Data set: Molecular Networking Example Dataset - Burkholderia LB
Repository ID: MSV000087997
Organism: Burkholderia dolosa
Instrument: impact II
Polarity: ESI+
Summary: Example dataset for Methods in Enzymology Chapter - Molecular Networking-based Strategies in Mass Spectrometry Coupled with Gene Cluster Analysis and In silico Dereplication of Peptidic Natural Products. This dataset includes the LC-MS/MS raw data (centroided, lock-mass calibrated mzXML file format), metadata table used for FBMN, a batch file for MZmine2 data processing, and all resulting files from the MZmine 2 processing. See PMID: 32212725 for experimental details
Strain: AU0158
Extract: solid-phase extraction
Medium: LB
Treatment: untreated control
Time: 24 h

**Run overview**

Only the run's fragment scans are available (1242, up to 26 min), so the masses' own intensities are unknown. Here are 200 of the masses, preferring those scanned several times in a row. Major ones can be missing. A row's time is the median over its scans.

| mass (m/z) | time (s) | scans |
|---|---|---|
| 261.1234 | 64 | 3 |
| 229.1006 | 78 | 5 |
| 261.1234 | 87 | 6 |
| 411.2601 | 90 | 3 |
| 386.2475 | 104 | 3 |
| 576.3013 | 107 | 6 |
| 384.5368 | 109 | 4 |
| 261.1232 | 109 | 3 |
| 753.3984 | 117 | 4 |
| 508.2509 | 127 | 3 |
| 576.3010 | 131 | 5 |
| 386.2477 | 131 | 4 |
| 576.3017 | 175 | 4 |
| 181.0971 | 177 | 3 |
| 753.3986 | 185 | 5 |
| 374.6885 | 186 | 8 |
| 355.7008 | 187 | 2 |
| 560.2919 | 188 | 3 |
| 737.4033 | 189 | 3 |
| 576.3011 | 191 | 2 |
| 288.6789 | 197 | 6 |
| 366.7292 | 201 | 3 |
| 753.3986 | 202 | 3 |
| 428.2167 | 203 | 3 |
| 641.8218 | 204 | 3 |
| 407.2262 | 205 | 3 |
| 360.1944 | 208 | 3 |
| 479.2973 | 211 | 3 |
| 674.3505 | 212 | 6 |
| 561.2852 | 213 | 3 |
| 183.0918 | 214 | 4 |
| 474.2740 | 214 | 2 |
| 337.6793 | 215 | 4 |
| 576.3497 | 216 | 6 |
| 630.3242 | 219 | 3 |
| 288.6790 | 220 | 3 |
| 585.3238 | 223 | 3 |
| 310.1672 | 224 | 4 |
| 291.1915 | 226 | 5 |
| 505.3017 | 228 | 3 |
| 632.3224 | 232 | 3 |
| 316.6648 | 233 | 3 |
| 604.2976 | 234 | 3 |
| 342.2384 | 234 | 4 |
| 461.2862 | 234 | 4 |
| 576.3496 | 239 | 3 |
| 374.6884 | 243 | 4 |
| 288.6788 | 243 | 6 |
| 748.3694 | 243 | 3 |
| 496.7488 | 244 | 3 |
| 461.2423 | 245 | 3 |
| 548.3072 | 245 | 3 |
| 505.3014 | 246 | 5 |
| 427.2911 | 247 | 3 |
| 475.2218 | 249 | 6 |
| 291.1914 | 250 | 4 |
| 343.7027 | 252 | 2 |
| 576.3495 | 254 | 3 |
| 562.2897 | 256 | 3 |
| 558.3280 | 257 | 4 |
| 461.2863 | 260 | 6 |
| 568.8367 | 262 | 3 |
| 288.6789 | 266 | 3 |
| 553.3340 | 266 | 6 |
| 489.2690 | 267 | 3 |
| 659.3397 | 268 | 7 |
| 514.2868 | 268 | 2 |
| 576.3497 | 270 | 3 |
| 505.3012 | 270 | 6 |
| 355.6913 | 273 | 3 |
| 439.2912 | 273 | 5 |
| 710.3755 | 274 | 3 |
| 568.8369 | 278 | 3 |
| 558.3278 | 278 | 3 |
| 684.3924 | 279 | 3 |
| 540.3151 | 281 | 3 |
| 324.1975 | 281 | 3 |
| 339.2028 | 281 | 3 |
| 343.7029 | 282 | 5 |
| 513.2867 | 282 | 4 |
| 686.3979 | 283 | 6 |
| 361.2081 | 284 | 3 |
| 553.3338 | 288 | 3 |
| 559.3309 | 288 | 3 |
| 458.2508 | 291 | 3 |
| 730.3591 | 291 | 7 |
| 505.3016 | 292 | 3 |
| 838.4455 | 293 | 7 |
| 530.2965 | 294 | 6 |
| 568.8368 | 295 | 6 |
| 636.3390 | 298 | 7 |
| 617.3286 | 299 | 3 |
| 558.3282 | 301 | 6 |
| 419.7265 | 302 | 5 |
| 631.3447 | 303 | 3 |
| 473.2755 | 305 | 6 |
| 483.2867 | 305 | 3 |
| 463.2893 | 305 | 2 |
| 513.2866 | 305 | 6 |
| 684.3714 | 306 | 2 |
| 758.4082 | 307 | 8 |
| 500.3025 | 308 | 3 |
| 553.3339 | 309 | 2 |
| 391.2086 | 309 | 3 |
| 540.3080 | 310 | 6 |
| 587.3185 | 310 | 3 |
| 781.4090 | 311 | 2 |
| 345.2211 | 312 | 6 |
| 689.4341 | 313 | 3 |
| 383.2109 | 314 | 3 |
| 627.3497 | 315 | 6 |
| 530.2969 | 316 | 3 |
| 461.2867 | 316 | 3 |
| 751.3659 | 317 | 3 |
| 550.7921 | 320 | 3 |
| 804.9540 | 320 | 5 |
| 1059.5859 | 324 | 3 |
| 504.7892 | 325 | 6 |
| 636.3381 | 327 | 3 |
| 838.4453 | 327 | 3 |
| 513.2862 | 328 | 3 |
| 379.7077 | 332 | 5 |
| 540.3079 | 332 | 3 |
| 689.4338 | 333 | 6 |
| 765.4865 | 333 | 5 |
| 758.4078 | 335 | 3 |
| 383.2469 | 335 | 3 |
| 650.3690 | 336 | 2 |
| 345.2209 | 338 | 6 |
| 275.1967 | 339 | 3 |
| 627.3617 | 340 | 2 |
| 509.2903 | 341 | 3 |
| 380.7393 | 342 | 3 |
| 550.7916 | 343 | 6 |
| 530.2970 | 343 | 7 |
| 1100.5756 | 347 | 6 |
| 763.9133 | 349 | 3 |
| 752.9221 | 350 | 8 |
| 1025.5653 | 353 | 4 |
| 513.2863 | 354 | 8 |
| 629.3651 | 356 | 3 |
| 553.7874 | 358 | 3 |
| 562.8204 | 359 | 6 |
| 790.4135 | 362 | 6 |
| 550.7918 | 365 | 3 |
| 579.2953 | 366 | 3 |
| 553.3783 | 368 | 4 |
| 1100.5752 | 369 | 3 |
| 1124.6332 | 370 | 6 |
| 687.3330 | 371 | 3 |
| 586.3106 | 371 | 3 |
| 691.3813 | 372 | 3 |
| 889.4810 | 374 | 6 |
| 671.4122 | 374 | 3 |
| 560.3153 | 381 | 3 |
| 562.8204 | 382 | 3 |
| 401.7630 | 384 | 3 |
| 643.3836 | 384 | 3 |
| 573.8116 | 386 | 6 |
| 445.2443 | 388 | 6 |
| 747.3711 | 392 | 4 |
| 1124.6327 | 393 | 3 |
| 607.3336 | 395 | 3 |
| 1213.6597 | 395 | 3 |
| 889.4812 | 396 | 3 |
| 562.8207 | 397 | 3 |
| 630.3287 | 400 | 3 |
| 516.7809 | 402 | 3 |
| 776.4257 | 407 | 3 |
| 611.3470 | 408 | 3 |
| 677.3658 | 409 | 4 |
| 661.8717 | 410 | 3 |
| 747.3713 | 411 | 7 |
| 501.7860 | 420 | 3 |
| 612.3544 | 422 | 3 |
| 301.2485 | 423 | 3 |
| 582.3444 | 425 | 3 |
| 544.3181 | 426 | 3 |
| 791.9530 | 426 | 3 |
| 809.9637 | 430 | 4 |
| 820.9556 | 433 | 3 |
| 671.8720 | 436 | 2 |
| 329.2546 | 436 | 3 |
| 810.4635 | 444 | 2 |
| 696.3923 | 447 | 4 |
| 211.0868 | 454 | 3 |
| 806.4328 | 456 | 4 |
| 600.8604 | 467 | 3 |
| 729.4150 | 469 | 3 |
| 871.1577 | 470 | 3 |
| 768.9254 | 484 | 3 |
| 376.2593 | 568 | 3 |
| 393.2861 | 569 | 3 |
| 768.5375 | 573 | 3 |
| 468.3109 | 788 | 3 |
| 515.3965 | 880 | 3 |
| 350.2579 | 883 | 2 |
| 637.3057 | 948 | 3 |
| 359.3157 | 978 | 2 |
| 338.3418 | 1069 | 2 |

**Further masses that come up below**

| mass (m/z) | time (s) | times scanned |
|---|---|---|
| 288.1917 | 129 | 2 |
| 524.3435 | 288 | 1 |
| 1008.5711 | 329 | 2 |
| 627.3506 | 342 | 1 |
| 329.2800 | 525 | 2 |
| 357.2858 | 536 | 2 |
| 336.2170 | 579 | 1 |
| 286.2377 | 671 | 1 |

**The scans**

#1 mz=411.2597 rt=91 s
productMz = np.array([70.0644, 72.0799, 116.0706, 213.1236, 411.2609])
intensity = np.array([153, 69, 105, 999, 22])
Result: [M+H]+ of C20H34N4O5; probably CC(C)C(N)C(=O)NC(C(=O)N1CCCC1C(=O)N1CCCC1C(=O)O)C(C)C or a near isomer. Confidence 0.75. Class: Polypeptides.
Peak formulas, by exact mass:
70.0644 = C4H8N+
72.0799 = C4H10N+
116.0706 = C5H10NO2+
213.1236 = C10H17N2O3+
411.2609 = precursor

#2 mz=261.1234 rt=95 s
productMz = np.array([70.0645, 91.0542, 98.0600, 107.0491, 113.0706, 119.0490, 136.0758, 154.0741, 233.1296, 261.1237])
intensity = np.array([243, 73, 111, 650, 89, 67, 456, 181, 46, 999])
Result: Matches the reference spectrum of cyclo(tyrosyl-prolyl). Formula C14H16N2O3, ion [M+H]+, structure C1(=O)C(Cc2ccc(O)cc2)N=C(O)C2CCCN12.
Peak formulas, by exact mass:
70.0645 = C4H8N+ pyrrolinium (proline/pyrrolidine immonium)
91.0542 = C7H7+ benzyl/tropylium
98.0600 = C5H8NO+
107.0491 = C7H7O+ hydroxybenzyl
113.0706 = C5H9N2O+
119.0490 = C8H7O+
136.0758 = C8H10NO+ tyrosine immonium
154.0741 = C7H10N2O2+•
261.1237 = precursor

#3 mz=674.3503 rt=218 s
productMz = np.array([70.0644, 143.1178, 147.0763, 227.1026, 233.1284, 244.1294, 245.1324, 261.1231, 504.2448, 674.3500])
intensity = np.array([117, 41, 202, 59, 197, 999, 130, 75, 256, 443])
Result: [M+H]+ of C32H47N7O9; a weak lead is CC(N)C(=O)NC(C(=O)N1CCCC1C(=O)NC(Cc1ccc(O)cc1)C(=O)N1CCCC1C(=O)NC(CCC(N)=O)C(=O)O)C(C)C or something close to it. Confidence 0.51.
Peak formulas, by exact mass:
70.0644 = C4H8N+
143.1178 = C7H15N2O+
147.0763 = C5H11N2O3+
227.1026 = C10H15N2O4+
233.1284 = C13H17N2O2+
244.1294 = C10H18N3O4+
261.1231 = C14H17N2O3+
504.2448 = C24H34N5O7+
674.3500 = precursor

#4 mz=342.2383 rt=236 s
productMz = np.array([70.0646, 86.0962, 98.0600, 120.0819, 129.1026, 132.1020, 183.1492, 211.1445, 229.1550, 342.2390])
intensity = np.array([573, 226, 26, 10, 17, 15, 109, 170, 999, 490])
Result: Putatively diprotin A (C17H31N3O4, [M+H]+): CCC(C)C(N)C(=O)N1CCCC1C(=O)NC(C(=O)O)C(C)CC Stereochemistry is not determined.
Peak formulas, by exact mass:
70.0646 = C4H8N+
86.0962 = C5H12N+
98.0600 = C5H8NO+
132.1020 = C6H14NO2+
183.1492 = C10H19N2O+
211.1445 = C11H19N2O2+
229.1550 = C11H21N2O3+
342.2390 = precursor

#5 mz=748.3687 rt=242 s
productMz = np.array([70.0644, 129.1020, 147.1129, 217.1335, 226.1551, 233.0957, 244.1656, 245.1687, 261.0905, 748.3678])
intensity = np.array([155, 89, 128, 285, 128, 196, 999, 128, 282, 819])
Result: [M+H]+ of C35H53N7O9S; probably CSCCC(NC(=O)C(N)CCC(=O)O)C(=O)N1CCCC1C(=O)NC(Cc1ccccc1)C(=O)N1CCCC1C(=O)NC(CCCCN)C(=O)O or a near isomer. Confidence 0.77. Class: Polypeptides.
Peak formulas, by exact mass:
70.0644 = C4H8N+
129.1020 = C6H13N2O+
147.1129 = C6H15N2O2+
217.1335 = C13H17N2O+
226.1551 = C11H20N3O2+
244.1656 = C11H22N3O3+
748.3678 = precursor

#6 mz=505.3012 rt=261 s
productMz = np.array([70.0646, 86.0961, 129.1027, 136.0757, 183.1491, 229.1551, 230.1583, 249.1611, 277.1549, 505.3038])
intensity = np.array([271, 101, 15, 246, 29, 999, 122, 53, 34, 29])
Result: [M+H]+ of C26H40N4O6; a weak lead is CCC(C)C(NC(=O)C1CCCN1C(=O)C(NC(=O)C(N)Cc1ccc(O)cc1)C(C)CC)C(=O)O or something close to it. Confidence 0.53.
Peak formulas, by exact mass:
70.0646 = C4H8N+
86.0961 = C5H12N+
136.0757 = C8H10NO+
229.1551 = C11H21N2O3+
505.3038 = precursor

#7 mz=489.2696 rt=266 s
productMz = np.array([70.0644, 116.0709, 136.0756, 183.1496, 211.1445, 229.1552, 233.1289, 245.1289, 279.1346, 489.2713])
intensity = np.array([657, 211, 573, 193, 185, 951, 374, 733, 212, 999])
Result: [M+H]+ of C25H36N4O6; a weak lead is CC(C)CC(N)C(=O)N1CCCC1C(=O)NC(Cc1ccc(O)cc1)C(=O)N1CCCC1C(=O)O or something close to it. Confidence 0.52. Class: Polypeptides.
Peak formulas, by exact mass:
70.0644 = C4H8N+
116.0709 = C5H10NO2+
136.0756 = C8H10NO+
183.1496 = C10H19N2O+
211.1445 = C11H19N2O2+
229.1552 = C11H21N2O3+
233.1289 = C13H17N2O2+
245.1289 = C14H17N2O2+
279.1346 = C14H19N2O4+
489.2713 = precursor
Chance of each structure for C25H36N4O6 [M+H]+:
CC(C)CC(N)C(=O)N1CCCC1C(=O)NC(Cc1ccc(O)cc1)C(=O)N1CCCC1C(=O)O 11%
other 89%

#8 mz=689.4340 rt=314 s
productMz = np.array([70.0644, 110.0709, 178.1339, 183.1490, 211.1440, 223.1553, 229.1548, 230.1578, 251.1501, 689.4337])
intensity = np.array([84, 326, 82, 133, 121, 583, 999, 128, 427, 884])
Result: [M+H]+ of C34H56N8O7; a weak lead is CC(C)CC(NC(=O)C1CCCN1C(=O)C(CC(C)C)NC(=O)C1CCCN1C(=O)C(CC(C)C)NC(=O)C(N)Cc1cnc[nH]1)C(=O)O or something close to it. Confidence 0.51.
Peak formulas, by exact mass:
70.0644 = C4H8N+
110.0709 = C5H8N3+
178.1339 = C10H16N3+
183.1490 = C10H19N2O+
211.1440 = C11H19N2O2+
223.1553 = C11H19N4O+
229.1548 = C11H21N2O3+
251.1501 = C12H19N4O2+
689.4337 = precursor
Chance of each structure for C34H56N8O7 [M+H]+:
CC(C)CC(NC(=O)C1CCCN1C(=O)C(CC(C)C)NC(=O)C1CCCN1C(=O)C(CC(C)C)NC(=O)C(N)Cc1cnc[nH]1)C(=O)O 31%
CC(C)CC(N)C(=O)NC(Cc1cnc[nH]1)C(=O)NC(CC(C)C)C(=O)N1CCCC1C(=O)NC(CC(C)C)C(=O)N1CCCC1C(=O)O 4%
other 65%

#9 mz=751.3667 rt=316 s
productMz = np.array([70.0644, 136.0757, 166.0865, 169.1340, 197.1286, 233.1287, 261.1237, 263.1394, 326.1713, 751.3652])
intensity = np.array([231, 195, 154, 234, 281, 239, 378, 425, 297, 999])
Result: [M+H]+ of C38H50N6O10; probably CC(C)C(NC(=O)C1CCCN1C(=O)C(N)Cc1ccc(O)cc1)C(=O)NC(CCC(=O)O)C(=O)N1CCCC1C(=O)NC(Cc1ccccc1)C(=O)O or a near isomer. Confidence 0.71.
Peak formulas, by exact mass:
70.0644 = C4H8N+
136.0757 = C8H10NO+
166.0865 = C9H12NO2+
169.1340 = C9H17N2O+
197.1286 = C10H17N2O2+
233.1287 = C13H17N2O2+
261.1237 = C14H17N2O3+
263.1394 = C14H19N2O3+
326.1713 = C15H24N3O5+
751.3652 = precursor

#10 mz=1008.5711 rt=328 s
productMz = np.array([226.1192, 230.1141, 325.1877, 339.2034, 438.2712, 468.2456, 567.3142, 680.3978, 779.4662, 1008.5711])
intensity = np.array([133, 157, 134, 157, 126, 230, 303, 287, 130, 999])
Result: [M+H]+ of C46H77N11O14; a weak lead is CCC(C)C(NC(=O)C(CCC(=O)O)NC(=O)C(CC(C)C)NC(=O)C(CCC(N)=O)NC(=O)C1CCCN1C(=O)C(N)C(C)C)C(=O)NC(C(=O)N1CCCC1C(=O)NC(CC(N)=O)C(=O)O)C(C)C or something close to it. Confidence 0.51.
Peak formulas, by exact mass:
226.1192 = C10H16N3O3+
1008.5711 = precursor
Chance of each structure for C46H77N11O14 [M+H]+:
CCC(C)C(NC(=O)C(CCC(=O)O)NC(=O)C(CC(C)C)NC(=O)C(CCC(N)=O)NC(=O)C1CCCN1C(=O)C(N)C(C)C)C(=O)NC(C(=O)N1CCCC1C(=O)NC(CC(N)=O)C(=O)O)C(C)C 26%
other 74%

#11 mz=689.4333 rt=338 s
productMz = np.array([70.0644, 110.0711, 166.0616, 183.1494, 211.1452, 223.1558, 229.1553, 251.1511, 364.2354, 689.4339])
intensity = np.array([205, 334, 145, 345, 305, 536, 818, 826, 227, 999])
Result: [M+H]+ of C34H56N8O7; a weak lead is CC(C)CC(N)C(=O)NC(Cc1cnc[nH]1)C(=O)NC(CC(C)C)C(=O)N1CCCC1C(=O)NC(CC(C)C)C(=O)N1CCCC1C(=O)O or something close to it. Confidence 0.63.
Peak formulas, by exact mass:
70.0644 = C4H8N+
110.0711 = C5H8N3+
166.0616 = C7H8N3O2+
183.1494 = C10H19N2O+
223.1558 = C11H19N4O+
229.1553 = C11H21N2O3+
364.2354 = C20H32N2O4+•
689.4339 = precursor

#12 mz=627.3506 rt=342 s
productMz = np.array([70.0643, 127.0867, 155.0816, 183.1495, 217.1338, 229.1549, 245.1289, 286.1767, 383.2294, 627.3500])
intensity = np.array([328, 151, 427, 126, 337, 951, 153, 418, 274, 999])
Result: [M+H]+ of C32H46N6O7; a weak lead is Isoleucine, L-prolyl-phenylalanyl-prolylglycyl-prolyl-, CCC(C)C(NC(=O)C1CCCN1C(=O)CNC(=O)C1CCCN1C(=O)C(Cc1ccccc1)NC(=O)C1CCCN1)C(=O)O or something close to it. Confidence 0.70. Class: Polypeptides.
Peak formulas, by exact mass:
70.0643 = C4H8N+
127.0867 = C6H11N2O+
155.0816 = C7H11N2O2+
183.1495 = C10H19N2O+
217.1338 = C13H17N2O+
229.1549 = C11H21N2O3+
245.1289 = C14H17N2O2+
286.1767 = C13H24N3O4+
383.2294 = C18H31N4O5+
627.3500 = precursor

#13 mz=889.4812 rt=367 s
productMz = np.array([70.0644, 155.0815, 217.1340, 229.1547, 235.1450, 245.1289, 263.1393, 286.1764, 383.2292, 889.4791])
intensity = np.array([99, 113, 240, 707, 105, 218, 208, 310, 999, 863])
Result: [M+H]+ of C46H64N8O10; a weak lead is CCC(C)C(NC(=O)C1CCCN1C(=O)CNC(=O)C1CCCN1C(=O)C(Cc1ccccc1)NC(=O)C1CCCN1C(=O)C(Cc1ccc(O)cc1)NC(=O)C(N)C(C)C)C(=O)O or something close to it. Confidence 0.51. Class: Carboxylic acids and derivatives.
Peak formulas, by exact mass:
70.0644 = C4H8N+
155.0815 = C7H11N2O2+
217.1340 = C13H17N2O+
229.1547 = C11H21N2O3+
235.1450 = C13H19N2O2+
245.1289 = C14H17N2O2+
263.1393 = C14H19N2O3+
286.1764 = C13H24N3O4+
889.4791 = precursor
Chance of each structure for C46H64N8O10 [M+H]+:
CCC(C)C(NC(=O)C1CCCN1C(=O)CNC(=O)C1CCCN1C(=O)C(Cc1ccccc1)NC(=O)C1CCCN1C(=O)C(Cc1ccc(O)cc1)NC(=O)C(N)C(C)C)C(=O)O 27%
CCC(C)C(NC(=O)C1CCCN1C(=O)CNC(=O)C1CCCN1C(=O)C(Cc1ccccc1)NC(=O)C1CCCN1C(=O)C(NC(=O)C(N)Cc1ccc(O)cc1)C(C)C)C(=O)O (in silico) 3%
other 70%

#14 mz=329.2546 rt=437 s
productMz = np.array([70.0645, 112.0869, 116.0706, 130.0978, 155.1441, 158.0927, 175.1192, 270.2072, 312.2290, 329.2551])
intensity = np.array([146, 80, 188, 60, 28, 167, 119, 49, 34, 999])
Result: C10:0 N-Acyl Arginine, C16H32N4O3, [M+H]+, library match (level 2). SMILES CCCCCCCCCC(=O)NC(CCCN=C(N)N)C(=O)O.
Peak formulas, by exact mass:
70.0645 = C4H8N+
112.0869 = C5H10N3+
116.0706 = C5H10NO2+
130.0978 = C5H12N3O+
158.0927 = C6H12N3O2+ (*C(CCCN=C(N)N)C(=O)O)
175.1192 = C6H15N4O2+ (*NC(CCCN=C(N)N)C(=O)O)
270.2072 = C15H28NO3+ (*CCCC(NC(=O)CCCCCCCCC)C(=O)O)
312.2290 = C16H30N3O3+ loss of NH3
329.2551 = precursor

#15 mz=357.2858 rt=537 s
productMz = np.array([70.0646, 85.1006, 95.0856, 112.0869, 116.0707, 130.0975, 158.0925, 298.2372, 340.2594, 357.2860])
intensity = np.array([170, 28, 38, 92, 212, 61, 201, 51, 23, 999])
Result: [M+H]+ of C18H36N4O3; a weak lead is Arg-C12:0, CCCCCCCCCCCC(=O)NC(CCCNC(=N)N)C(=O)O or something close to it. Confidence 0.66. Class: Carboxylic acids and derivatives.
Peak formulas, by exact mass:
70.0646 = C4H8N+
85.1006 = C6H13+
95.0856 = C7H11+
112.0869 = C5H10N3+
116.0707 = C5H10NO2+
130.0975 = C5H12N3O+
158.0925 = C6H12N3O2+
298.2372 = C17H32NO3+ loss of CH5N3
340.2594 = C18H34N3O3+ loss of NH3
357.2860 = precursor

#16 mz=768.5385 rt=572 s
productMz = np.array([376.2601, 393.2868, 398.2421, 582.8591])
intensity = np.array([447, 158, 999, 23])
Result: Tentatively CC(C)(C)C(=O)Nc1cc(NC(=O)C(C)(C)C)cc(NC(=O)C(C)(C)C)c1 (C21H33N3O3, [2M+NH4]+). Confidence 0.64. Class: Benzene and substituted derivatives. Another ion of the same compound would help confirm this.
Peak formulas, by exact mass:
376.2601 = C21H34N3O3+
393.2868 = C21H37N4O3+

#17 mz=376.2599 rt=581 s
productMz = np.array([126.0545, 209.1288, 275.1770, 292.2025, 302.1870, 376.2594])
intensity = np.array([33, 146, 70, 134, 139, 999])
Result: Elutes with scan 16, and the two masses fit one molecule, C21H33N3O3, as [2M+NH4]+ there and [M+H]+ here. Tentatively CC(C)(C)C(=O)Nc1cc(NC(=O)C(C)(C)C)cc(NC(=O)C(C)(C)C)c1 (C21H33N3O3, [M+H]+). Confidence 0.69.
Peak formulas, by exact mass:
126.0545 = C6H8NO2+
209.1288 = C11H17N2O2+
292.2025 = C16H26N3O2+ loss of C5H8O
302.1870 = C17H24N3O2+ loss of C4H10O
376.2594 = precursor
Chance of each structure for C21H33N3O3 [M+H]+:
CC(C)(C)C(=O)Nc1cc(NC(=O)C(C)(C)C)cc(NC(=O)C(C)(C)C)c1 69%
other 31%

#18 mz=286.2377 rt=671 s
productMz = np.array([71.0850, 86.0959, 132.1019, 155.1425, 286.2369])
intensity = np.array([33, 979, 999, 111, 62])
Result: [M+H]+ of C16H31NO3; a weak lead is 2-(decanoylamino)hexanoic acid, CCCCCCCCCC(=O)NC(CCCC)C(=O)O or something close to it. Confidence 0.51. Class: Carboxylic acids and derivatives.
Peak formulas, by exact mass:
86.0959 = C5H12N+
132.1019 = C6H14NO2+
155.1425 = C10H19O+
286.2369 = precursor

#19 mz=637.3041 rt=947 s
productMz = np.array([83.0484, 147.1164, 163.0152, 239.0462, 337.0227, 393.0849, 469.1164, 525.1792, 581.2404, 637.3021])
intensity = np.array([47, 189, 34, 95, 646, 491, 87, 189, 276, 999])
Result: Tentatively CC(C)(C)c1ccc(OP2(=O)OCC3(CO2)COP(=O)(Oc2ccc(C(C)(C)C)cc2C(C)(C)C)OC3)c(C(C)(C)C)c1 (C33H50O8P2, [M+H]+). Confidence 0.64. Class: Organic phosphoric acids and derivatives.
Peak formulas, by exact mass:
83.0484 = C5H7O+
147.1164 = C11H15+
163.0152 = C5H8O4P+
239.0462 = C11H12O4P+
337.0227 = C11H15O8P2+
469.1164 = C21H27O8P2+
525.1792 = C25H35O8P2+
637.3021 = precursor
Chance of each structure for C33H50O8P2 [M+H]+:
CC(C)(C)c1ccc(OP2(=O)OCC3(CO2)COP(=O)(Oc2ccc(C(C)(C)C)cc2C(C)(C)C)OC3)c(C(C)(C)C)c1 64%
other 36%

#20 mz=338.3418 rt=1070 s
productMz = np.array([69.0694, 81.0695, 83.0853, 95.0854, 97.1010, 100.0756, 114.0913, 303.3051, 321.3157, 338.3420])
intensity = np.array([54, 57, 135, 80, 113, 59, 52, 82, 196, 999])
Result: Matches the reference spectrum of FA 22:1 amide: C22H43NO, ion [M+H]+. Belongs to fatty acid amide.
Peak formulas, by exact mass:
81.0695 = C6H9+
83.0853 = C6H11+
95.0854 = C7H11+
97.1010 = C7H13+
100.0756 = C5H10NO+
114.0913 = C6H12NO+
303.3051 = C22H39+ loss of H2O + NH3
321.3157 = C22H41O+ loss of NH3
338.3420 = precursor

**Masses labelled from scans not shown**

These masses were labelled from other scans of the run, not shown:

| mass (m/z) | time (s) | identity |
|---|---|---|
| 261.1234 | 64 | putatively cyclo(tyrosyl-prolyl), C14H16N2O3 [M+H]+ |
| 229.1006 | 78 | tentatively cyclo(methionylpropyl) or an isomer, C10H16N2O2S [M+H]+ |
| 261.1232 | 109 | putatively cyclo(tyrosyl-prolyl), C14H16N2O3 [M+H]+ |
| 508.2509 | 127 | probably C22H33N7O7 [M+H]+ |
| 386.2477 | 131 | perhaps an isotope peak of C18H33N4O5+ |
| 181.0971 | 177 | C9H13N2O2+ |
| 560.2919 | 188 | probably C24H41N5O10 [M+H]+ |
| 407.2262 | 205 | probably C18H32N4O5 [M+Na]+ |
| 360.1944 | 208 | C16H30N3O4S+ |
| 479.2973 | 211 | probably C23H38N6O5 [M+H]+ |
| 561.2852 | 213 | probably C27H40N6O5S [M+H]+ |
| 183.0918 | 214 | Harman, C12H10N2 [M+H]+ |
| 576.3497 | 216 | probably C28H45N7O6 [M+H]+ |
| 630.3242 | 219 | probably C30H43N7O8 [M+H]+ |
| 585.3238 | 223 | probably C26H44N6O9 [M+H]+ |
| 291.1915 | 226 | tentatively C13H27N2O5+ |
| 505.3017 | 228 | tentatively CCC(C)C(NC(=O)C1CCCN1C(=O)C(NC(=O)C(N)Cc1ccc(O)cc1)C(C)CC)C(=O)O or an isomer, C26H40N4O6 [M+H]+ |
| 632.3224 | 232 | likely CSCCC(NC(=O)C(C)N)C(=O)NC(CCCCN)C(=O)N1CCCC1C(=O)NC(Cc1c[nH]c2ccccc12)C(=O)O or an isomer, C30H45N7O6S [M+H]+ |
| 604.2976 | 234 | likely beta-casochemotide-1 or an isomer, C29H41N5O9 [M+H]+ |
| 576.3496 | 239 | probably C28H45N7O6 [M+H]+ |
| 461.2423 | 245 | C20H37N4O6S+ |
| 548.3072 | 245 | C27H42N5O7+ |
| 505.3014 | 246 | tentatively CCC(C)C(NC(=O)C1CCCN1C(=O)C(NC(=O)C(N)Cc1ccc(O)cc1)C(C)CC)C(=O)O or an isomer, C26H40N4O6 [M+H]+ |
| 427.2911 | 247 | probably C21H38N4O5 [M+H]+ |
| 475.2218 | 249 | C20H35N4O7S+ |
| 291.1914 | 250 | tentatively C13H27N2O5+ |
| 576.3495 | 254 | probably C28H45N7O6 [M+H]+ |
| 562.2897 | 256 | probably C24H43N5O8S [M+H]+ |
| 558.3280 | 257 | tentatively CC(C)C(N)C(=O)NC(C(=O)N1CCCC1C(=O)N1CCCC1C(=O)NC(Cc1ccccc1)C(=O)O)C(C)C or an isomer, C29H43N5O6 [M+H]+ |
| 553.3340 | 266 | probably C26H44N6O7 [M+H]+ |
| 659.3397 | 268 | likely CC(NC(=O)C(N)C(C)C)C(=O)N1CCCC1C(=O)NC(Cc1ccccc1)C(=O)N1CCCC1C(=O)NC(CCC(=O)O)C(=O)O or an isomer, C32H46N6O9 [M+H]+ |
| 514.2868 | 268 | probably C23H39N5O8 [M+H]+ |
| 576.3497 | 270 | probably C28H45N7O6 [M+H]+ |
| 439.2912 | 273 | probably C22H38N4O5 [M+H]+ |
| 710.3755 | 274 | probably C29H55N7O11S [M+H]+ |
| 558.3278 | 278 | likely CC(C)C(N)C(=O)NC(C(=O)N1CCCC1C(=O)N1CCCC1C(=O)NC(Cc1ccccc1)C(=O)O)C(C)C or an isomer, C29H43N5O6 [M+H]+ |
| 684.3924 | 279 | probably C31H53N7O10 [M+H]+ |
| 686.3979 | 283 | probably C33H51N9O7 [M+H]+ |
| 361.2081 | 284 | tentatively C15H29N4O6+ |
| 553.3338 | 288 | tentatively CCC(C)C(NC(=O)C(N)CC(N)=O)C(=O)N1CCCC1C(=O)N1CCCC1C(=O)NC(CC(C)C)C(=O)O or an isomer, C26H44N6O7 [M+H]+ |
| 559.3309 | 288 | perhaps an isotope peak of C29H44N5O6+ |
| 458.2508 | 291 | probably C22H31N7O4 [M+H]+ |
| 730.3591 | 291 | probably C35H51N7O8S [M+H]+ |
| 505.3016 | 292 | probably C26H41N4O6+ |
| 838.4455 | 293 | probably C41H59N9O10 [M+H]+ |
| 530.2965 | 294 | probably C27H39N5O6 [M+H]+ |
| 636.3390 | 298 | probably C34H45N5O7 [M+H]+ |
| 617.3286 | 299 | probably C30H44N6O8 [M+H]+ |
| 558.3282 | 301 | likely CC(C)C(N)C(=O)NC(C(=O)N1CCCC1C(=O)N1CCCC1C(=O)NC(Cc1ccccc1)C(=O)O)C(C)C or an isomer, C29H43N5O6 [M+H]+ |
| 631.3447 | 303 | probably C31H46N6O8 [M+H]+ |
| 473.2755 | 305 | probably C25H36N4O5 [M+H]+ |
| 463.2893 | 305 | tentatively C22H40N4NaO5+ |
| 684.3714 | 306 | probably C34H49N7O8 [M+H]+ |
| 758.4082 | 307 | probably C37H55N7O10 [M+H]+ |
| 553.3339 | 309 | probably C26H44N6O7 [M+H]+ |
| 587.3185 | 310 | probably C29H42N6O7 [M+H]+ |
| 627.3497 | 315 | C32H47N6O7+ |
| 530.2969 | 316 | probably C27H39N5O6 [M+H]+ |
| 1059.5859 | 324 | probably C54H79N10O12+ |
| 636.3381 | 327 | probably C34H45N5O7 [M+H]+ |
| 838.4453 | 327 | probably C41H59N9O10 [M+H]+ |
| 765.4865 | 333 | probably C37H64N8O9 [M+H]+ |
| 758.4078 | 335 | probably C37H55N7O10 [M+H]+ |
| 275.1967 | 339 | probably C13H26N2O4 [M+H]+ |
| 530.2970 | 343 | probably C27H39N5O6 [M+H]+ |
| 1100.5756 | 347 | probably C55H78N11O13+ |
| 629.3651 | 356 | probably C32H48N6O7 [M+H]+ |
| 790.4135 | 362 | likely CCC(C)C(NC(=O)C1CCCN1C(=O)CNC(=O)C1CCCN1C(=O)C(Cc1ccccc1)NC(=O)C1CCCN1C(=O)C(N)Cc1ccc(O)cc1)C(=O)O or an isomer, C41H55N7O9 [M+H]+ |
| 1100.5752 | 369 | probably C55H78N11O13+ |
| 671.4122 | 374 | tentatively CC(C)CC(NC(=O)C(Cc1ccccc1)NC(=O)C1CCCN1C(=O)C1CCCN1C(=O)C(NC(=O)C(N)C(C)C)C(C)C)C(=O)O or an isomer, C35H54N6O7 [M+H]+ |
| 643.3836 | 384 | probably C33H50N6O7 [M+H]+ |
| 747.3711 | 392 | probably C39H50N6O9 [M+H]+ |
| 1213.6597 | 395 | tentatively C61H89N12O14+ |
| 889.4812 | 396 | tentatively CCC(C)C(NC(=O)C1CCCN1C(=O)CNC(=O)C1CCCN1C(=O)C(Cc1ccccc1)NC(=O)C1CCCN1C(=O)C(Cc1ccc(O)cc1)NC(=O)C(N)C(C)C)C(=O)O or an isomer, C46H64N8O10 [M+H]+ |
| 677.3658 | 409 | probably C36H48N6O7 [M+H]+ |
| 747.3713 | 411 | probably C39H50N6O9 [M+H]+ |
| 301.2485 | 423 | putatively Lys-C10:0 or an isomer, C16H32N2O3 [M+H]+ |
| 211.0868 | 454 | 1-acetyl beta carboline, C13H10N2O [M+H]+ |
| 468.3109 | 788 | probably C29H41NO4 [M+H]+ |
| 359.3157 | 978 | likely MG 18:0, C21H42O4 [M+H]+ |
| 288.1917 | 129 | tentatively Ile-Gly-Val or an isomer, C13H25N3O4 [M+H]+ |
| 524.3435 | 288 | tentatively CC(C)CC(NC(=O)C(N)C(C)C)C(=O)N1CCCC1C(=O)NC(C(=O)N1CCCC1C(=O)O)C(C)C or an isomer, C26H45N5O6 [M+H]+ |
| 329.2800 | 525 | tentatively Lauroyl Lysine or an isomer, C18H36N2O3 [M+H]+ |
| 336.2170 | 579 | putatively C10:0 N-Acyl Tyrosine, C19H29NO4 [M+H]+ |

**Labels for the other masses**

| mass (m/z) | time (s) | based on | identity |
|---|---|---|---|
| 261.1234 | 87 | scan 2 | putatively cyclo(tyrosyl-prolyl), C14H16N2O3 [M+H]+ |
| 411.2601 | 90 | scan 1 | likely CC(C)C(N)C(=O)NC(C(=O)N1CCCC1C(=O)N1CCCC1C(=O)O)C(C)C or an isomer, C20H34N4O5 [M+H]+ |
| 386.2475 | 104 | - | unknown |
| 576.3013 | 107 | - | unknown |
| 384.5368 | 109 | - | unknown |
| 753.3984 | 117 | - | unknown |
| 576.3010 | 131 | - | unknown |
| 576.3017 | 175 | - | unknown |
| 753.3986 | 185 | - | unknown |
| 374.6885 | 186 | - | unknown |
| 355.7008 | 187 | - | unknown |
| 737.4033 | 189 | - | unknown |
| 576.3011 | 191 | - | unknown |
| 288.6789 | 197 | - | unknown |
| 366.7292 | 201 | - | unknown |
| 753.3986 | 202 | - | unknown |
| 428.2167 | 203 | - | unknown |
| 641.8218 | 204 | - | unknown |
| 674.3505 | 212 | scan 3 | tentatively CC(N)C(=O)NC(C(=O)N1CCCC1C(=O)NC(Cc1ccc(O)cc1)C(=O)N1CCCC1C(=O)NC(CCC(N)=O)C(=O)O)C(C)C or an isomer, C32H47N7O9 [M+H]+ |
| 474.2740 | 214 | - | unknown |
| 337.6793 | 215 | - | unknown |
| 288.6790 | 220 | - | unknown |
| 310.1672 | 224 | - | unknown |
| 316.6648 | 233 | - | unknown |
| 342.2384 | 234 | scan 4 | putatively diprotin A or an isomer, C17H31N3O4 [M+H]+ |
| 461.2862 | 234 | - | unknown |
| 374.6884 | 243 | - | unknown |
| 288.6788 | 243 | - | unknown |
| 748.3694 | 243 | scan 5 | likely CSCCC(NC(=O)C(N)CCC(=O)O)C(=O)N1CCCC1C(=O)NC(Cc1ccccc1)C(=O)N1CCCC1C(=O)NC(CCCCN)C(=O)O or an isomer, C35H53N7O9S [M+H]+ |
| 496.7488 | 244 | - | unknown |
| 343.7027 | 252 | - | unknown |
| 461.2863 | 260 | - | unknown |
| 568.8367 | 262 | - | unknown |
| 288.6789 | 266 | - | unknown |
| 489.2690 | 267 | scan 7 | tentatively CC(C)CC(N)C(=O)N1CCCC1C(=O)NC(Cc1ccc(O)cc1)C(=O)N1CCCC1C(=O)O or an isomer, C25H36N4O6 [M+H]+ |
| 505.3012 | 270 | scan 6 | tentatively CCC(C)C(NC(=O)C1CCCN1C(=O)C(NC(=O)C(N)Cc1ccc(O)cc1)C(C)CC)C(=O)O or an isomer, C26H40N4O6 [M+H]+ |
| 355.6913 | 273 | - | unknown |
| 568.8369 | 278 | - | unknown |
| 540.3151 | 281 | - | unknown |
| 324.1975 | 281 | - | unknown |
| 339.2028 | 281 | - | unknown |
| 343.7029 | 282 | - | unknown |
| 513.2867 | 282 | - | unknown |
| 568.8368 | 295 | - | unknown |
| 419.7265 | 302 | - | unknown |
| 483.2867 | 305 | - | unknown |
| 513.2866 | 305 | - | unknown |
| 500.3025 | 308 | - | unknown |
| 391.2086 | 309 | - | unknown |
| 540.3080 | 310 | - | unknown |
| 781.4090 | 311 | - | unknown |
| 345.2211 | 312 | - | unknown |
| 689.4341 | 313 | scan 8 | tentatively CC(C)CC(NC(=O)C1CCCN1C(=O)C(CC(C)C)NC(=O)C1CCCN1C(=O)C(CC(C)C)NC(=O)C(N)Cc1cnc[nH]1)C(=O)O or an isomer, C34H56N8O7 [M+H]+ |
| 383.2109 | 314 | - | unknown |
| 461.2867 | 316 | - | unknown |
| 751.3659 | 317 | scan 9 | likely CC(C)C(NC(=O)C1CCCN1C(=O)C(N)Cc1ccc(O)cc1)C(=O)NC(CCC(=O)O)C(=O)N1CCCC1C(=O)NC(Cc1ccccc1)C(=O)O or an isomer, C38H50N6O10 [M+H]+ |
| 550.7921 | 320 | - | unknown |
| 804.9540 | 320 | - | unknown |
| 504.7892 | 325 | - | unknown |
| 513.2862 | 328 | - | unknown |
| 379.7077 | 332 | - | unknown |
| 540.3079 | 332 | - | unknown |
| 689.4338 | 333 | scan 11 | tentatively CC(C)CC(N)C(=O)NC(Cc1cnc[nH]1)C(=O)NC(CC(C)C)C(=O)N1CCCC1C(=O)NC(CC(C)C)C(=O)N1CCCC1C(=O)O or an isomer, C34H56N8O7 [M+H]+ |
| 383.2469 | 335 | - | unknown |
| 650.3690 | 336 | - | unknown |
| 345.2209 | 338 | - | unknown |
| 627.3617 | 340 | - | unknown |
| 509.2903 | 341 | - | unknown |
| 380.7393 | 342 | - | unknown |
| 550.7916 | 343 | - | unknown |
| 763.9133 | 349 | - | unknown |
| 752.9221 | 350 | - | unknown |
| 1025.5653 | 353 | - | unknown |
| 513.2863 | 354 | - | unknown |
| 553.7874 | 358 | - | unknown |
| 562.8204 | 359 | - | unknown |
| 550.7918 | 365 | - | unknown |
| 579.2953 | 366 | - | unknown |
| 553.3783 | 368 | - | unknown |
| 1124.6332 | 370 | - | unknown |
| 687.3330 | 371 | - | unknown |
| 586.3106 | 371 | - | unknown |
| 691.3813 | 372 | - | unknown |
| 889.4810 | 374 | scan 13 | tentatively CCC(C)C(NC(=O)C1CCCN1C(=O)CNC(=O)C1CCCN1C(=O)C(Cc1ccccc1)NC(=O)C1CCCN1C(=O)C(Cc1ccc(O)cc1)NC(=O)C(N)C(C)C)C(=O)O or an isomer, C46H64N8O10 [M+H]+ |
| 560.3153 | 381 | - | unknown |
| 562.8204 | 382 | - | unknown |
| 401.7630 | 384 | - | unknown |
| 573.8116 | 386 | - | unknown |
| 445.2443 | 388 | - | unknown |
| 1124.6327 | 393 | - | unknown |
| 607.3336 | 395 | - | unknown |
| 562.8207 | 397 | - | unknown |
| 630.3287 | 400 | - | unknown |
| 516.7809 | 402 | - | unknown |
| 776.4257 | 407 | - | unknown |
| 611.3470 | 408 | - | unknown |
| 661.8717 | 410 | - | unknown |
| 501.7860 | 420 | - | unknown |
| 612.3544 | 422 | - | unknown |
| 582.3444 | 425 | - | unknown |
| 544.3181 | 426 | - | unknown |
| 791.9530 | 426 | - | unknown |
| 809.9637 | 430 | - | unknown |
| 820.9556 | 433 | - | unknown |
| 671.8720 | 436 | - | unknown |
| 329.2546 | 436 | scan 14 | putatively C10:0 N-Acyl Arginine, C16H32N4O3 [M+H]+ |
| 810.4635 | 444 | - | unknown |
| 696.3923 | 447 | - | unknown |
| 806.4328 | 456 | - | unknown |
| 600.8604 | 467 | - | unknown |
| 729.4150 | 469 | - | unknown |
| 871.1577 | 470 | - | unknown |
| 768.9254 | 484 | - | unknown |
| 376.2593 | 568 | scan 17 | tentatively CC(C)(C)C(=O)Nc1cc(NC(=O)C(C)(C)C)cc(NC(=O)C(C)(C)C)c1, C21H33N3O3 [M+H]+, usually a lab contaminant |
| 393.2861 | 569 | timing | probably [M+NH4]+ of the molecule that gives 376.2593 (C21H33N3O3), usually a lab contaminant |
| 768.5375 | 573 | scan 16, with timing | probably [2M+NH4]+ of the molecule that gives 376.2593 (C21H33N3O3), usually a lab contaminant |
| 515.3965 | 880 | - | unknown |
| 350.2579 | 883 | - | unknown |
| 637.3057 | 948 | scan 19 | tentatively CC(C)(C)c1ccc(OP2(=O)OCC3(CO2)COP(=O)(Oc2ccc(C(C)(C)C)cc2C(C)(C)C)OC3)c(C(C)(C)C)c1, C33H50O8P2 [M+H]+, usually a lab contaminant |
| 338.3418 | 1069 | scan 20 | putatively FA 22:1 amide, C22H43NO [M+H]+, usually a lab contaminant |
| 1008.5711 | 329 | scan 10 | tentatively CCC(C)C(NC(=O)C(CCC(=O)O)NC(=O)C(CC(C)C)NC(=O)C(CCC(N)=O)NC(=O)C1CCCN1C(=O)C(N)C(C)C)C(=O)NC(C(=O)N1CCCC1C(=O)NC(CC(N)=O)C(=O)O)C(C)C or an isomer, C46H77N11O14 [M+H]+ |
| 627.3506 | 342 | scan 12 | tentatively Isoleucine, L-prolyl-phenylalanyl-prolylglycyl-prolyl- or an isomer, C32H46N6O7 [M+H]+ |
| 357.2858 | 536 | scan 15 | tentatively Arg-C12:0 or an isomer, C18H36N4O3 [M+H]+ |
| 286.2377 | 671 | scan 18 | tentatively 2-(decanoylamino)hexanoic acid or an isomer, C16H31NO3 [M+H]+ |

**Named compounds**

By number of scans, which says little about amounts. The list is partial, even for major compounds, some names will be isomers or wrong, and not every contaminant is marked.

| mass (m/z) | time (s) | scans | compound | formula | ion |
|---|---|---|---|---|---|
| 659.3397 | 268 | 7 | likely CC(NC(=O)C(N)C(C)C)C(=O)N1CCCC1C(=O)NC(Cc1ccccc1)C(=O)N1CCCC1C(=O)NC(CCC(=O)O)C(=O)O or an isomer | C32H46N6O9 | [M+H]+ |
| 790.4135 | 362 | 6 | likely CCC(C)C(NC(=O)C1CCCN1C(=O)CNC(=O)C1CCCN1C(=O)C(Cc1ccccc1)NC(=O)C1CCCN1C(=O)C(N)Cc1ccc(O)cc1)C(=O)O or an isomer | C41H55N7O9 | [M+H]+ |
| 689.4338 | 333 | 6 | tentatively CC(C)CC(N)C(=O)NC(Cc1cnc[nH]1)C(=O)NC(CC(C)C)C(=O)N1CCCC1C(=O)NC(CC(C)C)C(=O)N1CCCC1C(=O)O or an isomer | C34H56N8O7 | [M+H]+ |
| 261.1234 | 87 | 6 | putatively cyclo(tyrosyl-prolyl) | C14H16N2O3 | [M+H]+ |
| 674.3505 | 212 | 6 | tentatively CC(N)C(=O)NC(C(=O)N1CCCC1C(=O)NC(Cc1ccc(O)cc1)C(=O)N1CCCC1C(=O)NC(CCC(N)=O)C(=O)O)C(C)C or an isomer | C32H47N7O9 | [M+H]+ |
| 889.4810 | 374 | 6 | tentatively CCC(C)C(NC(=O)C1CCCN1C(=O)CNC(=O)C1CCCN1C(=O)C(Cc1ccccc1)NC(=O)C1CCCN1C(=O)C(Cc1ccc(O)cc1)NC(=O)C(N)C(C)C)C(=O)O or an isomer | C46H64N8O10 | [M+H]+ |
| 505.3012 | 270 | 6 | tentatively CCC(C)C(NC(=O)C1CCCN1C(=O)C(NC(=O)C(N)Cc1ccc(O)cc1)C(C)CC)C(=O)O or an isomer | C26H40N4O6 | [M+H]+ |
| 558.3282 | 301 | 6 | likely CC(C)C(N)C(=O)NC(C(=O)N1CCCC1C(=O)N1CCCC1C(=O)NC(Cc1ccccc1)C(=O)O)C(C)C or an isomer | C29H43N5O6 | [M+H]+ |
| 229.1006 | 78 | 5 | tentatively cyclo(methionylpropyl) or an isomer | C10H16N2O2S | [M+H]+ |
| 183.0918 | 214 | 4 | Harman | C12H10N2 | [M+H]+ |
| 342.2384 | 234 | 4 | putatively diprotin A or an isomer | C17H31N3O4 | [M+H]+ |
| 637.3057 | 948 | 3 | tentatively CC(C)(C)c1ccc(OP2(=O)OCC3(CO2)COP(=O)(Oc2ccc(C(C)(C)C)cc2C(C)(C)C)OC3)c(C(C)(C)C)c1, usually a lab contaminant | C33H50O8P2 | [M+H]+ |
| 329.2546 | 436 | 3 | putatively C10:0 N-Acyl Arginine | C16H32N4O3 | [M+H]+ |
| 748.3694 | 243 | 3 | likely CSCCC(NC(=O)C(N)CCC(=O)O)C(=O)N1CCCC1C(=O)NC(Cc1ccccc1)C(=O)N1CCCC1C(=O)NC(CCCCN)C(=O)O or an isomer | C35H53N7O9S | [M+H]+ |
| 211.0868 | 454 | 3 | 1-acetyl beta carboline | C13H10N2O | [M+H]+ |
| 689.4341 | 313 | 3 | tentatively CC(C)CC(NC(=O)C1CCCN1C(=O)C(CC(C)C)NC(=O)C1CCCN1C(=O)C(CC(C)C)NC(=O)C(N)Cc1cnc[nH]1)C(=O)O or an isomer | C34H56N8O7 | [M+H]+ |
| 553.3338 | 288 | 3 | tentatively CCC(C)C(NC(=O)C(N)CC(N)=O)C(=O)N1CCCC1C(=O)N1CCCC1C(=O)NC(CC(C)C)C(=O)O or an isomer | C26H44N6O7 | [M+H]+ |
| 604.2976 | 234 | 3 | likely beta-casochemotide-1 or an isomer | C29H41N5O9 | [M+H]+ |
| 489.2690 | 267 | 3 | tentatively CC(C)CC(N)C(=O)N1CCCC1C(=O)NC(Cc1ccc(O)cc1)C(=O)N1CCCC1C(=O)O or an isomer | C25H36N4O6 | [M+H]+ |
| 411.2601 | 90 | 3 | likely CC(C)C(N)C(=O)NC(C(=O)N1CCCC1C(=O)N1CCCC1C(=O)O)C(C)C or an isomer | C20H34N4O5 | [M+H]+ |
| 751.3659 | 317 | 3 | likely CC(C)C(NC(=O)C1CCCN1C(=O)C(N)Cc1ccc(O)cc1)C(=O)NC(CCC(=O)O)C(=O)N1CCCC1C(=O)NC(Cc1ccccc1)C(=O)O or an isomer | C38H50N6O10 | [M+H]+ |
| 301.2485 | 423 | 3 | putatively Lys-C10:0 or an isomer | C16H32N2O3 | [M+H]+ |
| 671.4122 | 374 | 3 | tentatively CC(C)CC(NC(=O)C(Cc1ccccc1)NC(=O)C1CCCN1C(=O)C1CCCN1C(=O)C(NC(=O)C(N)C(C)C)C(C)C)C(=O)O or an isomer | C35H54N6O7 | [M+H]+ |
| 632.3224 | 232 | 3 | likely CSCCC(NC(=O)C(C)N)C(=O)NC(CCCCN)C(=O)N1CCCC1C(=O)NC(Cc1c[nH]c2ccccc12)C(=O)O or an isomer | C30H45N7O6S | [M+H]+ |
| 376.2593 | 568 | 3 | tentatively CC(C)(C)C(=O)Nc1cc(NC(=O)C(C)(C)C)cc(NC(=O)C(C)(C)C)c1, usually a lab contaminant | C21H33N3O3 | [M+H]+ |
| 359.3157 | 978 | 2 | likely MG 18:0 | C21H42O4 | [M+H]+ |
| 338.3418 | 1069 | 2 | putatively FA 22:1 amide, usually a lab contaminant | C22H43NO | [M+H]+ |
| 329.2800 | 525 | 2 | tentatively Lauroyl Lysine or an isomer | C18H36N2O3 | [M+H]+ |
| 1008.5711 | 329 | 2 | tentatively CCC(C)C(NC(=O)C(CCC(=O)O)NC(=O)C(CC(C)C)NC(=O)C(CCC(N)=O)NC(=O)C1CCCN1C(=O)C(N)C(C)C)C(=O)NC(C(=O)N1CCCC1C(=O)NC(CC(N)=O)C(=O)O)C(C)C or an isomer | C46H77N11O14 | [M+H]+ |
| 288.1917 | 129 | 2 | tentatively Ile-Gly-Val or an isomer | C13H25N3O4 | [M+H]+ |
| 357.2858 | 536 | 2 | tentatively Arg-C12:0 or an isomer | C18H36N4O3 | [M+H]+ |
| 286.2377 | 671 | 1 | tentatively 2-(decanoylamino)hexanoic acid or an isomer | C16H31NO3 | [M+H]+ |
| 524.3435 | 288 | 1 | tentatively CC(C)CC(NC(=O)C(N)C(C)C)C(=O)N1CCCC1C(=O)NC(C(=O)N1CCCC1C(=O)O)C(C)C or an isomer | C26H45N5O6 | [M+H]+ |
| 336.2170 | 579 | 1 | putatively C10:0 N-Acyl Tyrosine | C19H29NO4 | [M+H]+ |
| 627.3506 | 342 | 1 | tentatively Isoleucine, L-prolyl-phenylalanyl-prolylglycyl-prolyl- or an isomer | C32H46N6O7 | [M+H]+ |